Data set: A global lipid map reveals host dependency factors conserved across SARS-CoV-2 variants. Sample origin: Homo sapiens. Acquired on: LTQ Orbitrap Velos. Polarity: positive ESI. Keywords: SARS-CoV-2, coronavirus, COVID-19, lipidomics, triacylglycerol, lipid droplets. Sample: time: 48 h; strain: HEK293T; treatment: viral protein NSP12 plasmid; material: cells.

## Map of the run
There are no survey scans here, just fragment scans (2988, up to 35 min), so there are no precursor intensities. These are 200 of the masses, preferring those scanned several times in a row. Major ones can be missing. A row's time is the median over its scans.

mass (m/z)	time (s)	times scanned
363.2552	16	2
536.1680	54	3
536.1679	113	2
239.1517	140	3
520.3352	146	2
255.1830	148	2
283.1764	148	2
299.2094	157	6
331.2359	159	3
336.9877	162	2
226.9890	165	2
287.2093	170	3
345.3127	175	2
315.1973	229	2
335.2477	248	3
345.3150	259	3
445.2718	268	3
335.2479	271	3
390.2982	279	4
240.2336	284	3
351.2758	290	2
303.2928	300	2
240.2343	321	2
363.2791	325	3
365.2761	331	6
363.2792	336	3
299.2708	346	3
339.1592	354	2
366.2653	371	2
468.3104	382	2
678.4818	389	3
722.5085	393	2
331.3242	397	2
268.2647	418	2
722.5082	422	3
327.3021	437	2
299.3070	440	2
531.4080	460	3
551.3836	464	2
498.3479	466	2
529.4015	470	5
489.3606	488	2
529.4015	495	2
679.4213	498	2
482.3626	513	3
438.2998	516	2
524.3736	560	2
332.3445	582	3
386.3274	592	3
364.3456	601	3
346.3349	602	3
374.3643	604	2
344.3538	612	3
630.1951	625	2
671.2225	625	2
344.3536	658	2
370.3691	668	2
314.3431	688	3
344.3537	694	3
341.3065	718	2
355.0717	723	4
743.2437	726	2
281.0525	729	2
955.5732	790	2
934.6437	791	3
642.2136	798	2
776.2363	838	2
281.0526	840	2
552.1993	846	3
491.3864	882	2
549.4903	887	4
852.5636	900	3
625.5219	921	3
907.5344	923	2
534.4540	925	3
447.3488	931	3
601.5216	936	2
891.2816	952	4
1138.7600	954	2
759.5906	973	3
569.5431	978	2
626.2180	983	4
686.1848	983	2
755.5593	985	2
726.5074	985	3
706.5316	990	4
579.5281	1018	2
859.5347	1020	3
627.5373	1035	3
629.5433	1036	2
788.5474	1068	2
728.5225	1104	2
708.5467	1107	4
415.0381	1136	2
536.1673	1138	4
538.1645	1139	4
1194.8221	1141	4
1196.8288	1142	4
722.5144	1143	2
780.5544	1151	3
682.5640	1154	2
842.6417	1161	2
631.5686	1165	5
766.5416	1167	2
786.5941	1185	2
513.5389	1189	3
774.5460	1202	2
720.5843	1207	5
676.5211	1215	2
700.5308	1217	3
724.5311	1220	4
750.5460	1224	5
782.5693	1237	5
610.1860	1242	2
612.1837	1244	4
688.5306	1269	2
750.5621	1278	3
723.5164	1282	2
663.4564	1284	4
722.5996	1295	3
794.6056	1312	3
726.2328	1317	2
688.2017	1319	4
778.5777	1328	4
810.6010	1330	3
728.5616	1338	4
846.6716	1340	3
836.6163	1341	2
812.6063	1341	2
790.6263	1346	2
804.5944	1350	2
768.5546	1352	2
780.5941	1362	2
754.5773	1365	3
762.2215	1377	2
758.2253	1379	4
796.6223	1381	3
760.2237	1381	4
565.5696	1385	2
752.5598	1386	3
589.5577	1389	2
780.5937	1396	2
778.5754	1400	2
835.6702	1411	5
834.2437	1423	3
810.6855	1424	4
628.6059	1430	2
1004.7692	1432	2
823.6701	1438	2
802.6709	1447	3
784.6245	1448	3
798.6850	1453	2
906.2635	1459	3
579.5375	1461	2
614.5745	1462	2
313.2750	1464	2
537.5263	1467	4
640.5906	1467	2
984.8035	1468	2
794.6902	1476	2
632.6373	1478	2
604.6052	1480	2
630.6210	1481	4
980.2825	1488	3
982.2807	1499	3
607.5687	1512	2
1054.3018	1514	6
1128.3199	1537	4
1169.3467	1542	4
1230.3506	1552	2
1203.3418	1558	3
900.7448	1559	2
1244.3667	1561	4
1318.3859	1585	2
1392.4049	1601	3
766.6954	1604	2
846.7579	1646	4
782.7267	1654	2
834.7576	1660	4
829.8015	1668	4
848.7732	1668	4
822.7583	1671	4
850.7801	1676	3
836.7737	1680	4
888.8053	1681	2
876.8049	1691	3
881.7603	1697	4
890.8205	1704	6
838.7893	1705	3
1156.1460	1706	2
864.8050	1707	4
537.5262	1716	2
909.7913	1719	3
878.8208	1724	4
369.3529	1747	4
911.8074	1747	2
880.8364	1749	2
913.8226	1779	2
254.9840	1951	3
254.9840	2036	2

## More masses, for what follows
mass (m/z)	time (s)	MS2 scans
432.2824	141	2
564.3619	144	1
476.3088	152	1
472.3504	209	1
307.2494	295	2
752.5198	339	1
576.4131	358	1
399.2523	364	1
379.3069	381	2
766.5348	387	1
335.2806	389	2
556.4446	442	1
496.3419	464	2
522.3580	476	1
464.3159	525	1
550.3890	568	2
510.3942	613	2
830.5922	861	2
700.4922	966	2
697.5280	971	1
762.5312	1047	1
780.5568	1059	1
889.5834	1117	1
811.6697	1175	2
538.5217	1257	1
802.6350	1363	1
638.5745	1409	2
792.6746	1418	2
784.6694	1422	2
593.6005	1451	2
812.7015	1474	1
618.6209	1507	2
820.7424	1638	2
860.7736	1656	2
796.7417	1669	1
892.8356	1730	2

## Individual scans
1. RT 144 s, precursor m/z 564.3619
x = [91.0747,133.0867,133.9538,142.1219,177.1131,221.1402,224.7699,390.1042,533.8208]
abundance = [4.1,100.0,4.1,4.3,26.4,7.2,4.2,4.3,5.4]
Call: [M+NH4]+ of C24H50O13, probably dodecaethylene glycol, OCCOCCOCCOCCOCCOCCOCCOCCOCCOCCOCCOCCO. Likely class: Organooxygen compounds.
Structure candidates for C24H50O13 [M+NH4]+, most likely first: dodecaethylene glycol, OCCOCCOCCOCCOCCOCCOCCOCCOCCOCCOCCOCCO 0.90; other 0.10
Fragment ions: 221.1402 = C10H21O5+ from *CCOCCOCCOCCOCCO; 177.1131 = C8H17O4+ from *CCOCCOCCOCCO; 133.0867 = C6H13O3+ from *CCOCCOCCO

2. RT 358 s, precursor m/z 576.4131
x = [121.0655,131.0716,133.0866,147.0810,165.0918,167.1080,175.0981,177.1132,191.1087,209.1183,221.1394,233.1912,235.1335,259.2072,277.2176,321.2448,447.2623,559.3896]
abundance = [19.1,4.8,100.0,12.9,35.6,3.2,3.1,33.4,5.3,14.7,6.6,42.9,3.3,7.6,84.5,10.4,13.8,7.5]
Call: [M+NH4]+ of C30H54O9; best candidate, uncertain: Anapoe-X-114, CC(C)(C)CC(C)(C)c1ccc(OCCOCCOCCOCCOCCOCCOCCOCCO)cc1. Likely class: Benzene and substituted derivatives.
Structure candidates for C30H54O9 [M+NH4]+, most likely first: Anapoe-X-114, CC(C)(C)CC(C)(C)c1ccc(OCCOCCOCCOCCOCCOCCOCCOCCO)cc1 0.61; other 0.39
Fragment ions: 447.2623 = C22H39O9+; 277.2176 = C18H29O2+; 259.2072 = C18H27O+; 233.1912 = C16H25O+; 221.1394 = C10H21O5+; 209.1183 = C12H17O3+; 177.1132 = C8H17O4+; 165.0918 = C10H13O2+; 147.0810 = C10H11O+; 133.0866 = C6H13O3+; 131.0716 = C6H11O3+; 121.0655 = C8H9O+

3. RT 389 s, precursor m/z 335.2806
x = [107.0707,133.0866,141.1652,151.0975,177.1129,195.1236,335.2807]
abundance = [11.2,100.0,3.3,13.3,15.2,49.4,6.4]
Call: Tentatively 2-[2-[2-(2-decoxyethoxy)ethoxy]ethoxy]ethanol, CCCCCCCCCCOCCOCCOCCOCCO or a related isomer (C18H38O5, [M+H]+). Likely class: Organooxygen compounds.
Fragment ions: 335.2807 = C18H39O5+ (precursor); 195.1236 = C8H19O5+; 151.0975 = C6H15O4+; 107.0707 = C4H11O3+

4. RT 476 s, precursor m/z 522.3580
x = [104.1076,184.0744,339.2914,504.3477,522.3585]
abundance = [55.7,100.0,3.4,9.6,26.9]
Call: Lipid: LPC 18:1 (C26H52NO7P, [M+H]+). The chain is known only by its carbons and double bonds.
Fragment ions: 522.3585 = C26H53NO7P+ (precursor); 504.3477 = C26H51NO6P+ loss of H2O; 184.0744 = C5H15NO4P+; 104.1076 = C5H14NO+

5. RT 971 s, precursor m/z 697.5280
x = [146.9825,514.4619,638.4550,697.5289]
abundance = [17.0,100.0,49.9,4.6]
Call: [M+Na]+ of SM 32:1;O2, C37H75N2O6P.
Fragment ions: 697.5289 = C37H75N2NaO6P+ (precursor); 638.4550 = C34H66NNaO6P+ loss of C3H9N; 514.4619 = C32H61NNaO2+; 146.9825 = C2H5NaO4P+

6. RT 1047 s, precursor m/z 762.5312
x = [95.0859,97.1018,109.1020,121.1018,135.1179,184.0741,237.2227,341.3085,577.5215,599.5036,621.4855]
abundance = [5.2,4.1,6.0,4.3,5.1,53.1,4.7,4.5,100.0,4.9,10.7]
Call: Level 3: PS 34:1 | C40H76NO10P | [M+H]+.
Fragment ions: 577.5215 = C37H69O4+; 237.2227 = C16H29O+; 135.1179 = C10H15+; 121.1018 = C9H13+; 109.1020 = C8H13+; 97.1018 = C7H13+; 95.0859 = C7H11+

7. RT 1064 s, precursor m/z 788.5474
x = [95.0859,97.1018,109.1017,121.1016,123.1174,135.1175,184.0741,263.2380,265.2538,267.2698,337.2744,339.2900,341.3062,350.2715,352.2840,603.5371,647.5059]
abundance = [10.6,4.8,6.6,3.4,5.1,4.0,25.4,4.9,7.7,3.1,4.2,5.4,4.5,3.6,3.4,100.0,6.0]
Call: PS 36:2, C42H78NO10P, [M+H]+; phosphatidylserine by its class-specific fragments. Sum composition; the individual chains are not resolved.
Fragment ions: 647.5059 = C36H72O7P+; 603.5371 = C39H71O4+; 341.3062 = C21H41O3+; 339.2900 = C21H39O3+; 337.2744 = C21H37O3+; 265.2538 = C18H33O+; 263.2380 = C18H31O+; 123.1174 = C9H15+; 109.1017 = C8H13+; 97.1018 = C7H13+; 95.0859 = C7H11+

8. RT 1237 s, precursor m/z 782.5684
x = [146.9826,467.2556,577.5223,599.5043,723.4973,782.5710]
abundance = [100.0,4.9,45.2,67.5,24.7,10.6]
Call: [M+Na]+ of PC 34:1, C42H82NO8P.
Fragment ions: 782.5710 = C42H82NNaO8P+ (precursor); 723.4973 = C39H73NaO8P+ loss of C3H9N; 577.5223 = C37H69O4+; 467.2556 = C23H41NaO6P+; 146.9826 = C2H5NaO4P+

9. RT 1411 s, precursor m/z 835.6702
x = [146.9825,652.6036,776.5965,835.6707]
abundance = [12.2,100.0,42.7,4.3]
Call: [M+Na]+ of SM 42:2;O2, C47H93N2O6P.
Fragment ions: 835.6707 = C47H93N2NaO6P+ (precursor); 776.5965 = C44H84NNaO6P+ loss of C3H9N; 146.9825 = C2H5NaO4P+

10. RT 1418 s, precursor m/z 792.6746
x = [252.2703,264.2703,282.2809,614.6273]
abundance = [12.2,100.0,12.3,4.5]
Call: Likely the lipid HexCer 42:2;O2 (C48H91NO8, [M+H-H2O]+).
Fragment ions: 614.6273 = C42H80NO+; 282.2809 = C18H36NO+; 264.2703 = C18H34N+; 252.2703 = C17H34N+

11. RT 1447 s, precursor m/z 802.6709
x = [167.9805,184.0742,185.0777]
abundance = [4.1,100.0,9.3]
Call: Level 3: PC O-38:1 | C46H92NO7P | [M+H]+.
Fragment ions: 184.0742 = C5H15NO4P+

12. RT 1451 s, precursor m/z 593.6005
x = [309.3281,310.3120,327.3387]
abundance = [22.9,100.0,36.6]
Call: [M+H]+ of C38H76N2O2; probably CCCCCCCCCCCCCCCCCC(=O)NCCNC(=O)CCCCCCCCCCCCCCCCC or a near isomer. Likely class: Fatty Acyls.
Fragment ions: 327.3387 = C20H43N2O+; 310.3120 = C20H40NO+; 309.3281 = C20H41N2+

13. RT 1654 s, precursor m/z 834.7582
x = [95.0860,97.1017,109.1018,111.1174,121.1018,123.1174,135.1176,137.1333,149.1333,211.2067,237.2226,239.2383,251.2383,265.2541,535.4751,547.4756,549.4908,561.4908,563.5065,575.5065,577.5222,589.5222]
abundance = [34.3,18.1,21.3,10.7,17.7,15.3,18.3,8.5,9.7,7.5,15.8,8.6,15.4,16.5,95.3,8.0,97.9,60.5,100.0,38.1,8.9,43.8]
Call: Lipid: TG 49:2 (C52H96O6, [M+NH4]+).
Fragment ions: 589.5222 = C38H69O4+; 577.5222 = C37H69O4+; 575.5065 = C37H67O4+; 563.5065 = C36H67O4+; 561.4908 = C36H65O4+; 549.4908 = C35H65O4+; 547.4756 = C35H63O4+; 535.4751 = C34H63O4+; 265.2541 = C18H33O+; 251.2383 = C17H31O+; 239.2383 = C16H31O+; 237.2226 = C16H29O+; 211.2067 = C14H27O+; 149.1333 = C11H17+; 137.1333 = C10H17+; 135.1176 = C10H15+; 123.1174 = C9H15+; 121.1018 = C9H13+; 111.1174 = C8H15+; 109.1018 = C8H13+; 97.1017 = C7H13+; 95.0860 = C7H11+

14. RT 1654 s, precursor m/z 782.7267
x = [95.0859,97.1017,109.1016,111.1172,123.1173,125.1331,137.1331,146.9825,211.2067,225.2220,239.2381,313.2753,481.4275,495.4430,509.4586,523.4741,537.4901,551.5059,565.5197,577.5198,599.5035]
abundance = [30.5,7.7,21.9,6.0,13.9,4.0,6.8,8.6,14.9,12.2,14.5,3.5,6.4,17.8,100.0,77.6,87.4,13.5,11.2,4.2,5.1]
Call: Lipid: TG 45:0 (C48H92O6, [M+NH4]+).
Fragment ions: 551.5059 = C35H67O4+; 537.4901 = C34H65O4+; 523.4741 = C33H63O4+; 509.4586 = C32H61O4+; 495.4430 = C31H59O4+; 481.4275 = C30H57O4+; 239.2381 = C16H31O+; 225.2220 = C15H29O+; 211.2067 = C14H27O+; 137.1331 = C10H17+; 123.1173 = C9H15+; 111.1172 = C8H15+; 109.1016 = C8H13+; 97.1017 = C7H13+; 95.0859 = C7H11+

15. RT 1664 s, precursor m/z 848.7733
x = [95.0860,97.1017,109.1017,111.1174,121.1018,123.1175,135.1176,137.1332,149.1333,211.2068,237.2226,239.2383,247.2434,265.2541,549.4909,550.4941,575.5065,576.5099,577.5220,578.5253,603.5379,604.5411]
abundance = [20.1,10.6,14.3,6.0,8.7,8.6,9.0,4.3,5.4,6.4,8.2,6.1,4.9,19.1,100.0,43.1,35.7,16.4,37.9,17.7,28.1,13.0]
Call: [M+NH4]+ of TG 50:2, C53H98O6 (rule-based lipid annotation).
Fragment ions: 603.5379 = C39H71O4+; 577.5220 = C37H69O4+; 575.5065 = C37H67O4+; 549.4909 = C35H65O4+; 265.2541 = C18H33O+; 247.2434 = C18H31+; 239.2383 = C16H31O+; 237.2226 = C16H29O+; 211.2068 = C14H27O+; 149.1333 = C11H17+; 137.1332 = C10H17+; 135.1176 = C10H15+; 123.1175 = C9H15+; 121.1018 = C9H13+; 111.1174 = C8H15+; 109.1017 = C8H13+; 97.1017 = C7H13+; 95.0860 = C7H11+

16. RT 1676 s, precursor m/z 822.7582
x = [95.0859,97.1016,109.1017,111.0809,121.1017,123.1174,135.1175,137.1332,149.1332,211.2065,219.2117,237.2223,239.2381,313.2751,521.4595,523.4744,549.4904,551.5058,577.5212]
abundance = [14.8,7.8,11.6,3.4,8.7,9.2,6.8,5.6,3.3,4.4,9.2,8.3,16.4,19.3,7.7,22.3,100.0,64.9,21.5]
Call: [M+NH4]+ of TG 48:1, C51H96O6 (rule-based lipid annotation).
Fragment ions: 577.5212 = C37H69O4+; 551.5058 = C35H67O4+; 549.4904 = C35H65O4+; 523.4744 = C33H63O4+; 521.4595 = C33H61O4+; 313.2751 = C19H37O3+; 239.2381 = C16H31O+; 237.2223 = C16H29O+; 219.2117 = C16H27+; 211.2065 = C14H27O+; 137.1332 = C10H17+; 135.1175 = C10H15+; 123.1174 = C9H15+; 121.1017 = C9H13+; 109.1017 = C8H13+; 97.1016 = C7H13+; 95.0859 = C7H11+

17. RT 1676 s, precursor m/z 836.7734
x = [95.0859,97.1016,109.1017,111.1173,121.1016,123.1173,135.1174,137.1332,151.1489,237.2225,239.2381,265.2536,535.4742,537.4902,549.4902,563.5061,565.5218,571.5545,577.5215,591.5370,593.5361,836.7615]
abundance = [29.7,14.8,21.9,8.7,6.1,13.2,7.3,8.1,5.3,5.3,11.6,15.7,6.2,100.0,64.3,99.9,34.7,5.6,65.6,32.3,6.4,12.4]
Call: triacylglycerol; TG 49:1; C52H98O6; [M+NH4]+.
Fragment ions: 591.5370 = C38H71O4+; 577.5215 = C37H69O4+; 565.5218 = C36H69O4+; 563.5061 = C36H67O4+; 549.4902 = C35H65O4+; 537.4902 = C34H65O4+; 535.4742 = C34H63O4+; 265.2536 = C18H33O+; 239.2381 = C16H31O+; 237.2225 = C16H29O+; 151.1489 = C11H19+; 137.1332 = C10H17+; 135.1174 = C10H15+; 123.1173 = C9H15+; 121.1016 = C9H13+; 111.1173 = C8H15+; 109.1017 = C8H13+; 97.1016 = C7H13+; 95.0859 = C7H11+

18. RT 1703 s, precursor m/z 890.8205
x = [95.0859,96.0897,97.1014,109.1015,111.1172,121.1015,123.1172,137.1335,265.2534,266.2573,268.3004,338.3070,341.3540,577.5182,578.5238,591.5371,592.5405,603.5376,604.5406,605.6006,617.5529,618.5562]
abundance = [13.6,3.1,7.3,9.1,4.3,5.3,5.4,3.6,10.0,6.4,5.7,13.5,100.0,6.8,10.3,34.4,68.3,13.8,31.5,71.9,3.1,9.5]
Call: Lipid: TG 53:2 (C56H104O6, [M+NH4]+).
Fragment ions: 603.5376 = C39H71O4+; 591.5371 = C38H71O4+; 338.3070 = C21H40NO2+; 268.3004 = C18H38N+; 265.2534 = C18H33O+; 123.1172 = C9H15+; 121.1015 = C9H13+; 111.1172 = C8H15+; 109.1015 = C8H13+; 97.1014 = C7H13+; 95.0859 = C7H11+

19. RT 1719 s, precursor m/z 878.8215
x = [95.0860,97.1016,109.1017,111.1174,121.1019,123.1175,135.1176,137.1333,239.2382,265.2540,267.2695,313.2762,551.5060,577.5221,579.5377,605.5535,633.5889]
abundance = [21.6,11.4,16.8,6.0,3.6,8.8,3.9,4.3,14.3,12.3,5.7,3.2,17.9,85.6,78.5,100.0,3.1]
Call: Lipid: TG 52:1 (C55H104O6, [M+NH4]+).
Fragment ions: 605.5535 = C39H73O4+; 579.5377 = C37H71O4+; 577.5221 = C37H69O4+; 551.5060 = C35H67O4+; 267.2695 = C18H35O+; 265.2540 = C18H33O+; 239.2382 = C16H31O+; 137.1333 = C10H17+; 123.1175 = C9H15+; 111.1174 = C8H15+; 109.1017 = C8H13+; 97.1016 = C7H13+; 95.0860 = C7H11+

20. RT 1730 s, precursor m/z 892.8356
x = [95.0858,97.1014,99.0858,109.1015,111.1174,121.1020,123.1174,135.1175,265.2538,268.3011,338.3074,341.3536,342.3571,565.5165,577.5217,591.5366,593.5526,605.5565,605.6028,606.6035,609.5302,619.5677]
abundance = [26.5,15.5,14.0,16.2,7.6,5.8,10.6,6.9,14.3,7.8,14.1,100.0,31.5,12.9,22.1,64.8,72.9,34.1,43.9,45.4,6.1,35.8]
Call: Lipid: TG 53:1 (C56H106O6, [M+NH4]+).
Fragment ions: 619.5677 = C40H75O4+; 593.5526 = C38H73O4+; 591.5366 = C38H71O4+; 577.5217 = C37H69O4+; 338.3074 = C21H40NO2+; 268.3011 = C18H38N+; 265.2538 = C18H33O+; 135.1175 = C10H15+; 123.1174 = C9H15+; 121.1020 = C9H13+; 111.1174 = C8H15+; 109.1015 = C8H13+; 97.1014 = C7H13+; 95.0858 = C7H11+

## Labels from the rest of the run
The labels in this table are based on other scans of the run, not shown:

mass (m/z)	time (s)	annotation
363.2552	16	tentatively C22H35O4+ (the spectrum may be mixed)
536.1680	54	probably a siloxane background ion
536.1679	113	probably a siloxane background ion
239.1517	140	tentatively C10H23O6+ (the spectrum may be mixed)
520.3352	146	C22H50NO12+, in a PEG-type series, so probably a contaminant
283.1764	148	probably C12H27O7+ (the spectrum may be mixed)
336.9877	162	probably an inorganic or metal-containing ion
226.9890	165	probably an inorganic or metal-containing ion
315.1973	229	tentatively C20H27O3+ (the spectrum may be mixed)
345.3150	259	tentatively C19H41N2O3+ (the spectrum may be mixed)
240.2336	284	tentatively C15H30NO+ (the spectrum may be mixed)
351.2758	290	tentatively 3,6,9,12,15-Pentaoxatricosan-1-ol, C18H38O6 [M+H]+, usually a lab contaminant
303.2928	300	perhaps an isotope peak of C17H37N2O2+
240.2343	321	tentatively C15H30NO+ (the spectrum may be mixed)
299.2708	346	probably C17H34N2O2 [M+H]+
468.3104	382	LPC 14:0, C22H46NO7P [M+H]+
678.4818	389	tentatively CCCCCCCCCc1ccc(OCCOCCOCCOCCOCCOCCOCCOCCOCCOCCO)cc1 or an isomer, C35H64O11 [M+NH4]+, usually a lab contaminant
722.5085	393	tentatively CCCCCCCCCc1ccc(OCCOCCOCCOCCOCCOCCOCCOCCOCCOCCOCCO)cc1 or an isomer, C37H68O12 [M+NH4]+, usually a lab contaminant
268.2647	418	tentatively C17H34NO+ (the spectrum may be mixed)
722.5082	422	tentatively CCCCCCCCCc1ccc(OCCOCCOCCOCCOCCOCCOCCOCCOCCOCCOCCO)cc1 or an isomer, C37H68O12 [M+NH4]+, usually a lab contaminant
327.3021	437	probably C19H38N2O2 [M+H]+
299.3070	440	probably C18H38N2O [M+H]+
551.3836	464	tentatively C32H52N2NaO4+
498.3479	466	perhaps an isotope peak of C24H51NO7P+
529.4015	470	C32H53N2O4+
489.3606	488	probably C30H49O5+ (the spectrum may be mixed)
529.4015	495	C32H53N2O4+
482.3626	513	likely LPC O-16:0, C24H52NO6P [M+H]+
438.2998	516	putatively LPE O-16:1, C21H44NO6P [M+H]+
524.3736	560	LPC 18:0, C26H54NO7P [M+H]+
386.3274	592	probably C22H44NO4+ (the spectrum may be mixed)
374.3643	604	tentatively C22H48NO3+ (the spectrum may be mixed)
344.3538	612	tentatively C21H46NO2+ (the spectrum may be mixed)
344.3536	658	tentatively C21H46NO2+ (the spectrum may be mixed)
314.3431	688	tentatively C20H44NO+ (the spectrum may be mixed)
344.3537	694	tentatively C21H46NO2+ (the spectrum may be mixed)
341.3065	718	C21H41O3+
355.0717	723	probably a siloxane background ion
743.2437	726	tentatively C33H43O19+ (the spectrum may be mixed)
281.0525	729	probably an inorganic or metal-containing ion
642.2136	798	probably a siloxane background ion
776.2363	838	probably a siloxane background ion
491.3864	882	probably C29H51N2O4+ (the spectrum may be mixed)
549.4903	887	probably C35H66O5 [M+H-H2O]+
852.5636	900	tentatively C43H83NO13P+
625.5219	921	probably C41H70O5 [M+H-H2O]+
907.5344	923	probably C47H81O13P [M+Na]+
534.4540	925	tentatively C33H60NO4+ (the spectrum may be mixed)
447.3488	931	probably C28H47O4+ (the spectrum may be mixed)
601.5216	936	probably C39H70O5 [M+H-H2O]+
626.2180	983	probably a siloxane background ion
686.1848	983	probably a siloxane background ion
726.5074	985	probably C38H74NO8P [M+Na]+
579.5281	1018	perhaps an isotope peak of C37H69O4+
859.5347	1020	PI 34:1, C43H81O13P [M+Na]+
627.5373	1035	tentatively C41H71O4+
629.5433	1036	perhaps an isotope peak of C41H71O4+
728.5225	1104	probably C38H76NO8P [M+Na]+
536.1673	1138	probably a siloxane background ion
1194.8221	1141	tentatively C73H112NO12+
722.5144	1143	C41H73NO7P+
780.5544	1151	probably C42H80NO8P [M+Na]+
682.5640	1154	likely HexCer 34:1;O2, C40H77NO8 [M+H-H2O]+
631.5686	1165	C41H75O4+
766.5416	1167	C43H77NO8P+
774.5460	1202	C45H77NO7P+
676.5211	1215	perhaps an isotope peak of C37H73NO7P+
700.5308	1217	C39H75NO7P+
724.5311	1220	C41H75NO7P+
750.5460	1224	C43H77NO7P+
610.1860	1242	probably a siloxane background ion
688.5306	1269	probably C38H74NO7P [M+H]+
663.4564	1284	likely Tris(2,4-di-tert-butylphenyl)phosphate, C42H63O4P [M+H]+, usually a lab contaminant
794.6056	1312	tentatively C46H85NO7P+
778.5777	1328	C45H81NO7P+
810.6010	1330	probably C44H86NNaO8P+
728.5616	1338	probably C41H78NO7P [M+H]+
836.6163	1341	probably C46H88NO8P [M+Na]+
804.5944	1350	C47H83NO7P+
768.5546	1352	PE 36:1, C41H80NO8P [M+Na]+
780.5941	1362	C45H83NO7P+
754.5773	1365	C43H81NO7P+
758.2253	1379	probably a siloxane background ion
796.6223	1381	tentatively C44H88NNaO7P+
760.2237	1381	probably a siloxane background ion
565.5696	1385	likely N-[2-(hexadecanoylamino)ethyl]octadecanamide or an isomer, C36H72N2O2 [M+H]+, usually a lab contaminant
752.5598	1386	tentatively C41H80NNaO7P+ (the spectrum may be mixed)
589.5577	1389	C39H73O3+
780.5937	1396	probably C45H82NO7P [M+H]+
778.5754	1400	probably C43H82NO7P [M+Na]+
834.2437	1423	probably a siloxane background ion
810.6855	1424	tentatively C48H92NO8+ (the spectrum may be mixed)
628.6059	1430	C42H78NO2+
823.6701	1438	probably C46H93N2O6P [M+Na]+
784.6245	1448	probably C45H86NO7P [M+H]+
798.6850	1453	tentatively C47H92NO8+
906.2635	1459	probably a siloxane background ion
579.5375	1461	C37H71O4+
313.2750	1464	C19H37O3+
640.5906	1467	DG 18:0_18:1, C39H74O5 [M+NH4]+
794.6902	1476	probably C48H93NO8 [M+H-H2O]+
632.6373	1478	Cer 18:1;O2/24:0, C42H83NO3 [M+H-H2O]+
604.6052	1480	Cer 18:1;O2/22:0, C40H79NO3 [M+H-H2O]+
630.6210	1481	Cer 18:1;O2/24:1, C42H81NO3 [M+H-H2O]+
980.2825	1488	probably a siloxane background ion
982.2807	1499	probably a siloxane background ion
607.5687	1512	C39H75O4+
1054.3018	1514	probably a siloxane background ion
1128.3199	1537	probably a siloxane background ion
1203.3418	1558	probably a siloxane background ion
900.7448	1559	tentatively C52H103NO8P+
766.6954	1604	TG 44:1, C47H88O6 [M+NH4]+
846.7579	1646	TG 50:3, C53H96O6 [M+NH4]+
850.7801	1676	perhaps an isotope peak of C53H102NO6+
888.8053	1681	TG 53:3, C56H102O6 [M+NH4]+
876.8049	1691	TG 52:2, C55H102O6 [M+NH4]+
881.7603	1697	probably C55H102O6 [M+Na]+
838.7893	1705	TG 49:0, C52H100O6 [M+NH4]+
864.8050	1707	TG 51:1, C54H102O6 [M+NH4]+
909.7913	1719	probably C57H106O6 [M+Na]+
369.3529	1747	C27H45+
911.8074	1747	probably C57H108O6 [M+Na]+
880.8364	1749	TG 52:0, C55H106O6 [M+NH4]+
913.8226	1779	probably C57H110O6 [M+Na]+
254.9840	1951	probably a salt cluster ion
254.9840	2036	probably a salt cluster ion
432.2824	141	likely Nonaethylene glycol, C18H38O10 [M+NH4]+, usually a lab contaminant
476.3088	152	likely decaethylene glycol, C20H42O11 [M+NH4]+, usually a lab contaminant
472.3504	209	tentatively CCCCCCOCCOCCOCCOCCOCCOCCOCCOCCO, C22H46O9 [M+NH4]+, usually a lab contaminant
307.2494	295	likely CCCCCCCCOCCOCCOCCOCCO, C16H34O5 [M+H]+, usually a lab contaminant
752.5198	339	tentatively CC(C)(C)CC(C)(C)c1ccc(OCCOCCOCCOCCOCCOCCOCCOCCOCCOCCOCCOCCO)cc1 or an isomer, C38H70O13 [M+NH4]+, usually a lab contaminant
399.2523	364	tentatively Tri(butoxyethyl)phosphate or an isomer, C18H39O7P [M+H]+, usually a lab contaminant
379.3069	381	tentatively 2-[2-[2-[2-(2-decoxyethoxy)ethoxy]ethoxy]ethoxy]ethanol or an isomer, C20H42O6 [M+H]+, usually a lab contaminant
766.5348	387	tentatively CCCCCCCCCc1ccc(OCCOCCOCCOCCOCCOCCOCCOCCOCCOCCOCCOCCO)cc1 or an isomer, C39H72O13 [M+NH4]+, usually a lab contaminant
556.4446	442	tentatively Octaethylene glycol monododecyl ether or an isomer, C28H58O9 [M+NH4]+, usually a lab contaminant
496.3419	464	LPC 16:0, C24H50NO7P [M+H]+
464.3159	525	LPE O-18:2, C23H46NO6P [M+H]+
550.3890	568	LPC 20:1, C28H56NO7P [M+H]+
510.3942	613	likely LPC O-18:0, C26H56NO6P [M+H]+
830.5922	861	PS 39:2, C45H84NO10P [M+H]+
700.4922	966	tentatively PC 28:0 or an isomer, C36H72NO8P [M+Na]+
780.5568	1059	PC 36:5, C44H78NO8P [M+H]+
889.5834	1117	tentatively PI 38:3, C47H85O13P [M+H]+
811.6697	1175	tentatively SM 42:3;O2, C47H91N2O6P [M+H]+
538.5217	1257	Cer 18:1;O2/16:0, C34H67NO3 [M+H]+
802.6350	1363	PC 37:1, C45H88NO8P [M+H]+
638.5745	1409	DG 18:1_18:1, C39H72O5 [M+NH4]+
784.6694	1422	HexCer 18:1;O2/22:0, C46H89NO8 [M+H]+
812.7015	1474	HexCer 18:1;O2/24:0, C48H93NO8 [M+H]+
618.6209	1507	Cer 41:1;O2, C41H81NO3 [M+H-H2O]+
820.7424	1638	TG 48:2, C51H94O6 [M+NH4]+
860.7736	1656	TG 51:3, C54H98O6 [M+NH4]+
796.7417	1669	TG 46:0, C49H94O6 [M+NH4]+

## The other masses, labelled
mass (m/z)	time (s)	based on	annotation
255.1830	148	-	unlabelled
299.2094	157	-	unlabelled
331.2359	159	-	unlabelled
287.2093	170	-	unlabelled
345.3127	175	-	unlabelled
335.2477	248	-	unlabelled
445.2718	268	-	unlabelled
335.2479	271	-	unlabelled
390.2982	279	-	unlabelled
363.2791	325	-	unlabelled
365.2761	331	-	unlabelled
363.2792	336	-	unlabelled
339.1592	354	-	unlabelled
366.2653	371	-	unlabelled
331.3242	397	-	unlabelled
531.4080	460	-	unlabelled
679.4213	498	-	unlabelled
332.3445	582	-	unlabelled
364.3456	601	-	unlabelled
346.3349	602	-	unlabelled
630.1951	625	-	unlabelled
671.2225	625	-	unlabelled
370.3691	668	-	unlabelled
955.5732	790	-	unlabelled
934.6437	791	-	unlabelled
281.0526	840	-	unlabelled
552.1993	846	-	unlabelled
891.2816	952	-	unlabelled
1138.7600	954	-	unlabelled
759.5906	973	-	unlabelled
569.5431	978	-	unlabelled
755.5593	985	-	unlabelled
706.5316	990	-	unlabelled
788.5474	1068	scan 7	PS 36:2, C42H78NO10P [M+H]+
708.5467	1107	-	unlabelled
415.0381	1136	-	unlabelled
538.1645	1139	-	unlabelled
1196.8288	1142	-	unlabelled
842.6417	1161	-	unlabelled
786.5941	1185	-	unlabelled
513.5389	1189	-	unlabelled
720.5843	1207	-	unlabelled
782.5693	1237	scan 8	PC 34:1, C42H82NO8P [M+Na]+
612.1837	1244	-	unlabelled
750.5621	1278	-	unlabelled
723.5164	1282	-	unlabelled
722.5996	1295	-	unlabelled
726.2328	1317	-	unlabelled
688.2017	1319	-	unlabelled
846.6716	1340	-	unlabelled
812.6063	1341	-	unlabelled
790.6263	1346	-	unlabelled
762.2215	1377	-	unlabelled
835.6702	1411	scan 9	SM 42:2;O2, C47H93N2O6P [M+Na]+
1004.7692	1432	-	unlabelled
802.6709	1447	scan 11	PC O-38:1, C46H92NO7P [M+H]+
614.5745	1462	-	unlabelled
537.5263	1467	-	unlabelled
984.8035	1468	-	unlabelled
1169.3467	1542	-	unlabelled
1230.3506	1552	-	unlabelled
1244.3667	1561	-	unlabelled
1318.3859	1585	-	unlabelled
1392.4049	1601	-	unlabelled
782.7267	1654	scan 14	TG 45:0, C48H92O6 [M+NH4]+
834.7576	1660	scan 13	TG 49:2, C52H96O6 [M+NH4]+
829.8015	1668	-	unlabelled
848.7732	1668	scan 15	TG 50:2, C53H98O6 [M+NH4]+
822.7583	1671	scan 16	TG 48:1, C51H96O6 [M+NH4]+
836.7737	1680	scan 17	TG 49:1, C52H98O6 [M+NH4]+
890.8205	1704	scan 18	TG 53:2, C56H104O6 [M+NH4]+
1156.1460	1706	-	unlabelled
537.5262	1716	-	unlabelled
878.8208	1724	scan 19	TG 52:1, C55H104O6 [M+NH4]+
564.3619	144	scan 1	likely dodecaethylene glycol, C24H50O13 [M+NH4]+, usually a lab contaminant
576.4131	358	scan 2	tentatively Anapoe-X-114, C30H54O9 [M+NH4]+, usually a lab contaminant
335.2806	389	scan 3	tentatively 2-[2-[2-(2-decoxyethoxy)ethoxy]ethoxy]ethanol or an isomer, C18H38O5 [M+H]+, usually a lab contaminant
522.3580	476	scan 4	LPC 18:1, C26H52NO7P [M+H]+
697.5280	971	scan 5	SM 32:1;O2, C37H75N2O6P [M+Na]+
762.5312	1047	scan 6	PS 34:1, C40H76NO10P [M+H]+
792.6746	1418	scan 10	likely HexCer 42:2;O2, C48H91NO8 [M+H-H2O]+
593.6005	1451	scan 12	likely CCCCCCCCCCCCCCCCCC(=O)NCCNC(=O)CCCCCCCCCCCCCCCCC or an isomer, C38H76N2O2 [M+H]+, usually a lab contaminant
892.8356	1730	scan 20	TG 53:1, C56H106O6 [M+NH4]+

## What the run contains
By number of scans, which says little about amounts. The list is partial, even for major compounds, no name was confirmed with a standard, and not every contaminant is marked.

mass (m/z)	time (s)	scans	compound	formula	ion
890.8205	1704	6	TG 53:2	C56H104O6	[M+NH4]+
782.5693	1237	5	PC 34:1	C42H82NO8P	[M+Na]+
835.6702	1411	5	SM 42:2;O2	C47H93N2O6P	[M+Na]+
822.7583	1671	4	TG 48:1	C51H96O6	[M+NH4]+
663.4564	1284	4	likely Tris(2,4-di-tert-butylphenyl)phosphate, usually a lab contaminant	C42H63O4P	[M+H]+
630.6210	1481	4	Cer 18:1;O2/24:1	C42H81NO3	[M+H-H2O]+
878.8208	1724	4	TG 52:1	C55H104O6	[M+NH4]+
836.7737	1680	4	TG 49:1	C52H98O6	[M+NH4]+
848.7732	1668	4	TG 50:2	C53H98O6	[M+NH4]+
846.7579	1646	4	TG 50:3	C53H96O6	[M+NH4]+
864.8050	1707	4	TG 51:1	C54H102O6	[M+NH4]+
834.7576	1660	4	TG 49:2	C52H96O6	[M+NH4]+
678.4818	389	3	tentatively CCCCCCCCCc1ccc(OCCOCCOCCOCCOCCOCCOCCOCCOCCOCCO)cc1 or an isomer, usually a lab contaminant	C35H64O11	[M+NH4]+
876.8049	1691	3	TG 52:2	C55H102O6	[M+NH4]+
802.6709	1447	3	PC O-38:1	C46H92NO7P	[M+H]+
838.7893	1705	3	TG 49:0	C52H100O6	[M+NH4]+
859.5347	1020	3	PI 34:1	C43H81O13P	[M+Na]+
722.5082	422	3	tentatively CCCCCCCCCc1ccc(OCCOCCOCCOCCOCCOCCOCCOCCOCCOCCOCCO)cc1 or an isomer, usually a lab contaminant	C37H68O12	[M+NH4]+
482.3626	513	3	likely LPC O-16:0	C24H52NO6P	[M+H]+
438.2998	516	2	putatively LPE O-16:1	C21H44NO6P	[M+H]+
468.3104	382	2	LPC 14:0	C22H46NO7P	[M+H]+
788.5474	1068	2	PS 36:2	C42H78NO10P	[M+H]+
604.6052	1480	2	Cer 18:1;O2/22:0	C40H79NO3	[M+H-H2O]+
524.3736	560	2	LPC 18:0	C26H54NO7P	[M+H]+
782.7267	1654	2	TG 45:0	C48H92O6	[M+NH4]+
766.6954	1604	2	TG 44:1	C47H88O6	[M+NH4]+
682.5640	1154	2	likely HexCer 34:1;O2	C40H77NO8	[M+H-H2O]+
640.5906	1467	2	DG 18:0_18:1	C39H74O5	[M+NH4]+
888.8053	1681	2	TG 53:3	C56H102O6	[M+NH4]+
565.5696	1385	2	likely N-[2-(hexadecanoylamino)ethyl]octadecanamide or an isomer, usually a lab contaminant	C36H72N2O2	[M+H]+
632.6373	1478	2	Cer 18:1;O2/24:0	C42H83NO3	[M+H-H2O]+
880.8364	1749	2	TG 52:0	C55H106O6	[M+NH4]+
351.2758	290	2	tentatively 3,6,9,12,15-Pentaoxatricosan-1-ol, usually a lab contaminant	C18H38O6	[M+H]+
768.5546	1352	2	PE 36:1	C41H80NO8P	[M+Na]+
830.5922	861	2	PS 39:2	C45H84NO10P	[M+H]+
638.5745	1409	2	DG 18:1_18:1	C39H72O5	[M+NH4]+
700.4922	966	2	tentatively PC 28:0 or an isomer	C36H72NO8P	[M+Na]+
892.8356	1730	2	TG 53:1	C56H106O6	[M+NH4]+
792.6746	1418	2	likely HexCer 42:2;O2	C48H91NO8	[M+H-H2O]+
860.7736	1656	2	TG 51:3	C54H98O6	[M+NH4]+
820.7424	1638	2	TG 48:2	C51H94O6	[M+NH4]+
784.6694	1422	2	HexCer 18:1;O2/22:0	C46H89NO8	[M+H]+
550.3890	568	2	LPC 20:1	C28H56NO7P	[M+H]+
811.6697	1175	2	tentatively SM 42:3;O2	C47H91N2O6P	[M+H]+
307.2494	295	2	likely CCCCCCCCOCCOCCOCCOCCO, usually a lab contaminant	C16H34O5	[M+H]+
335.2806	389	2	tentatively 2-[2-[2-(2-decoxyethoxy)ethoxy]ethoxy]ethanol or an isomer, usually a lab contaminant	C18H38O5	[M+H]+
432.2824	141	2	likely Nonaethylene glycol, usually a lab contaminant	C18H38O10	[M+NH4]+
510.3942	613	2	likely LPC O-18:0	C26H56NO6P	[M+H]+
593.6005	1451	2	likely CCCCCCCCCCCCCCCCCC(=O)NCCNC(=O)CCCCCCCCCCCCCCCCC or an isomer, usually a lab contaminant	C38H76N2O2	[M+H]+
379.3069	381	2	tentatively 2-[2-[2-[2-(2-decoxyethoxy)ethoxy]ethoxy]ethoxy]ethanol or an isomer, usually a lab contaminant	C20H42O6	[M+H]+
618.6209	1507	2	Cer 41:1;O2	C41H81NO3	[M+H-H2O]+
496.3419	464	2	LPC 16:0	C24H50NO7P	[M+H]+
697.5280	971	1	SM 32:1;O2	C37H75N2O6P	[M+Na]+
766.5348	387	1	tentatively CCCCCCCCCc1ccc(OCCOCCOCCOCCOCCOCCOCCOCCOCCOCCOCCOCCO)cc1 or an isomer, usually a lab contaminant	C39H72O13	[M+NH4]+
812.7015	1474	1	HexCer 18:1;O2/24:0	C48H93NO8	[M+H]+
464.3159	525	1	LPE O-18:2	C23H46NO6P	[M+H]+
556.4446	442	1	tentatively Octaethylene glycol monododecyl ether or an isomer, usually a lab contaminant	C28H58O9	[M+NH4]+
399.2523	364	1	tentatively Tri(butoxyethyl)phosphate or an isomer, usually a lab contaminant	C18H39O7P	[M+H]+
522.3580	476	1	LPC 18:1	C26H52NO7P	[M+H]+
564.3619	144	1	likely dodecaethylene glycol, usually a lab contaminant	C24H50O13	[M+NH4]+
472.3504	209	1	tentatively CCCCCCOCCOCCOCCOCCOCCOCCOCCOCCO, usually a lab contaminant	C22H46O9	[M+NH4]+
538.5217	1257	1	Cer 18:1;O2/16:0	C34H67NO3	[M+H]+
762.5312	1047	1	PS 34:1	C40H76NO10P	[M+H]+
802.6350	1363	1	PC 37:1	C45H88NO8P	[M+H]+
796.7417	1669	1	TG 46:0	C49H94O6	[M+NH4]+
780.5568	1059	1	PC 36:5	C44H78NO8P	[M+H]+
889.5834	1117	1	tentatively PI 38:3	C47H85O13P	[M+H]+
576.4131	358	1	tentatively Anapoe-X-114, usually a lab contaminant	C30H54O9	[M+NH4]+
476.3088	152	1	likely decaethylene glycol, usually a lab contaminant	C20H42O11	[M+NH4]+
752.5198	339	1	tentatively CC(C)(C)CC(C)(C)c1ccc(OCCOCCOCCOCCOCCOCCOCCOCCOCCOCCOCCOCCO)cc1 or an isomer, usually a lab contaminant	C38H70O13	[M+NH4]+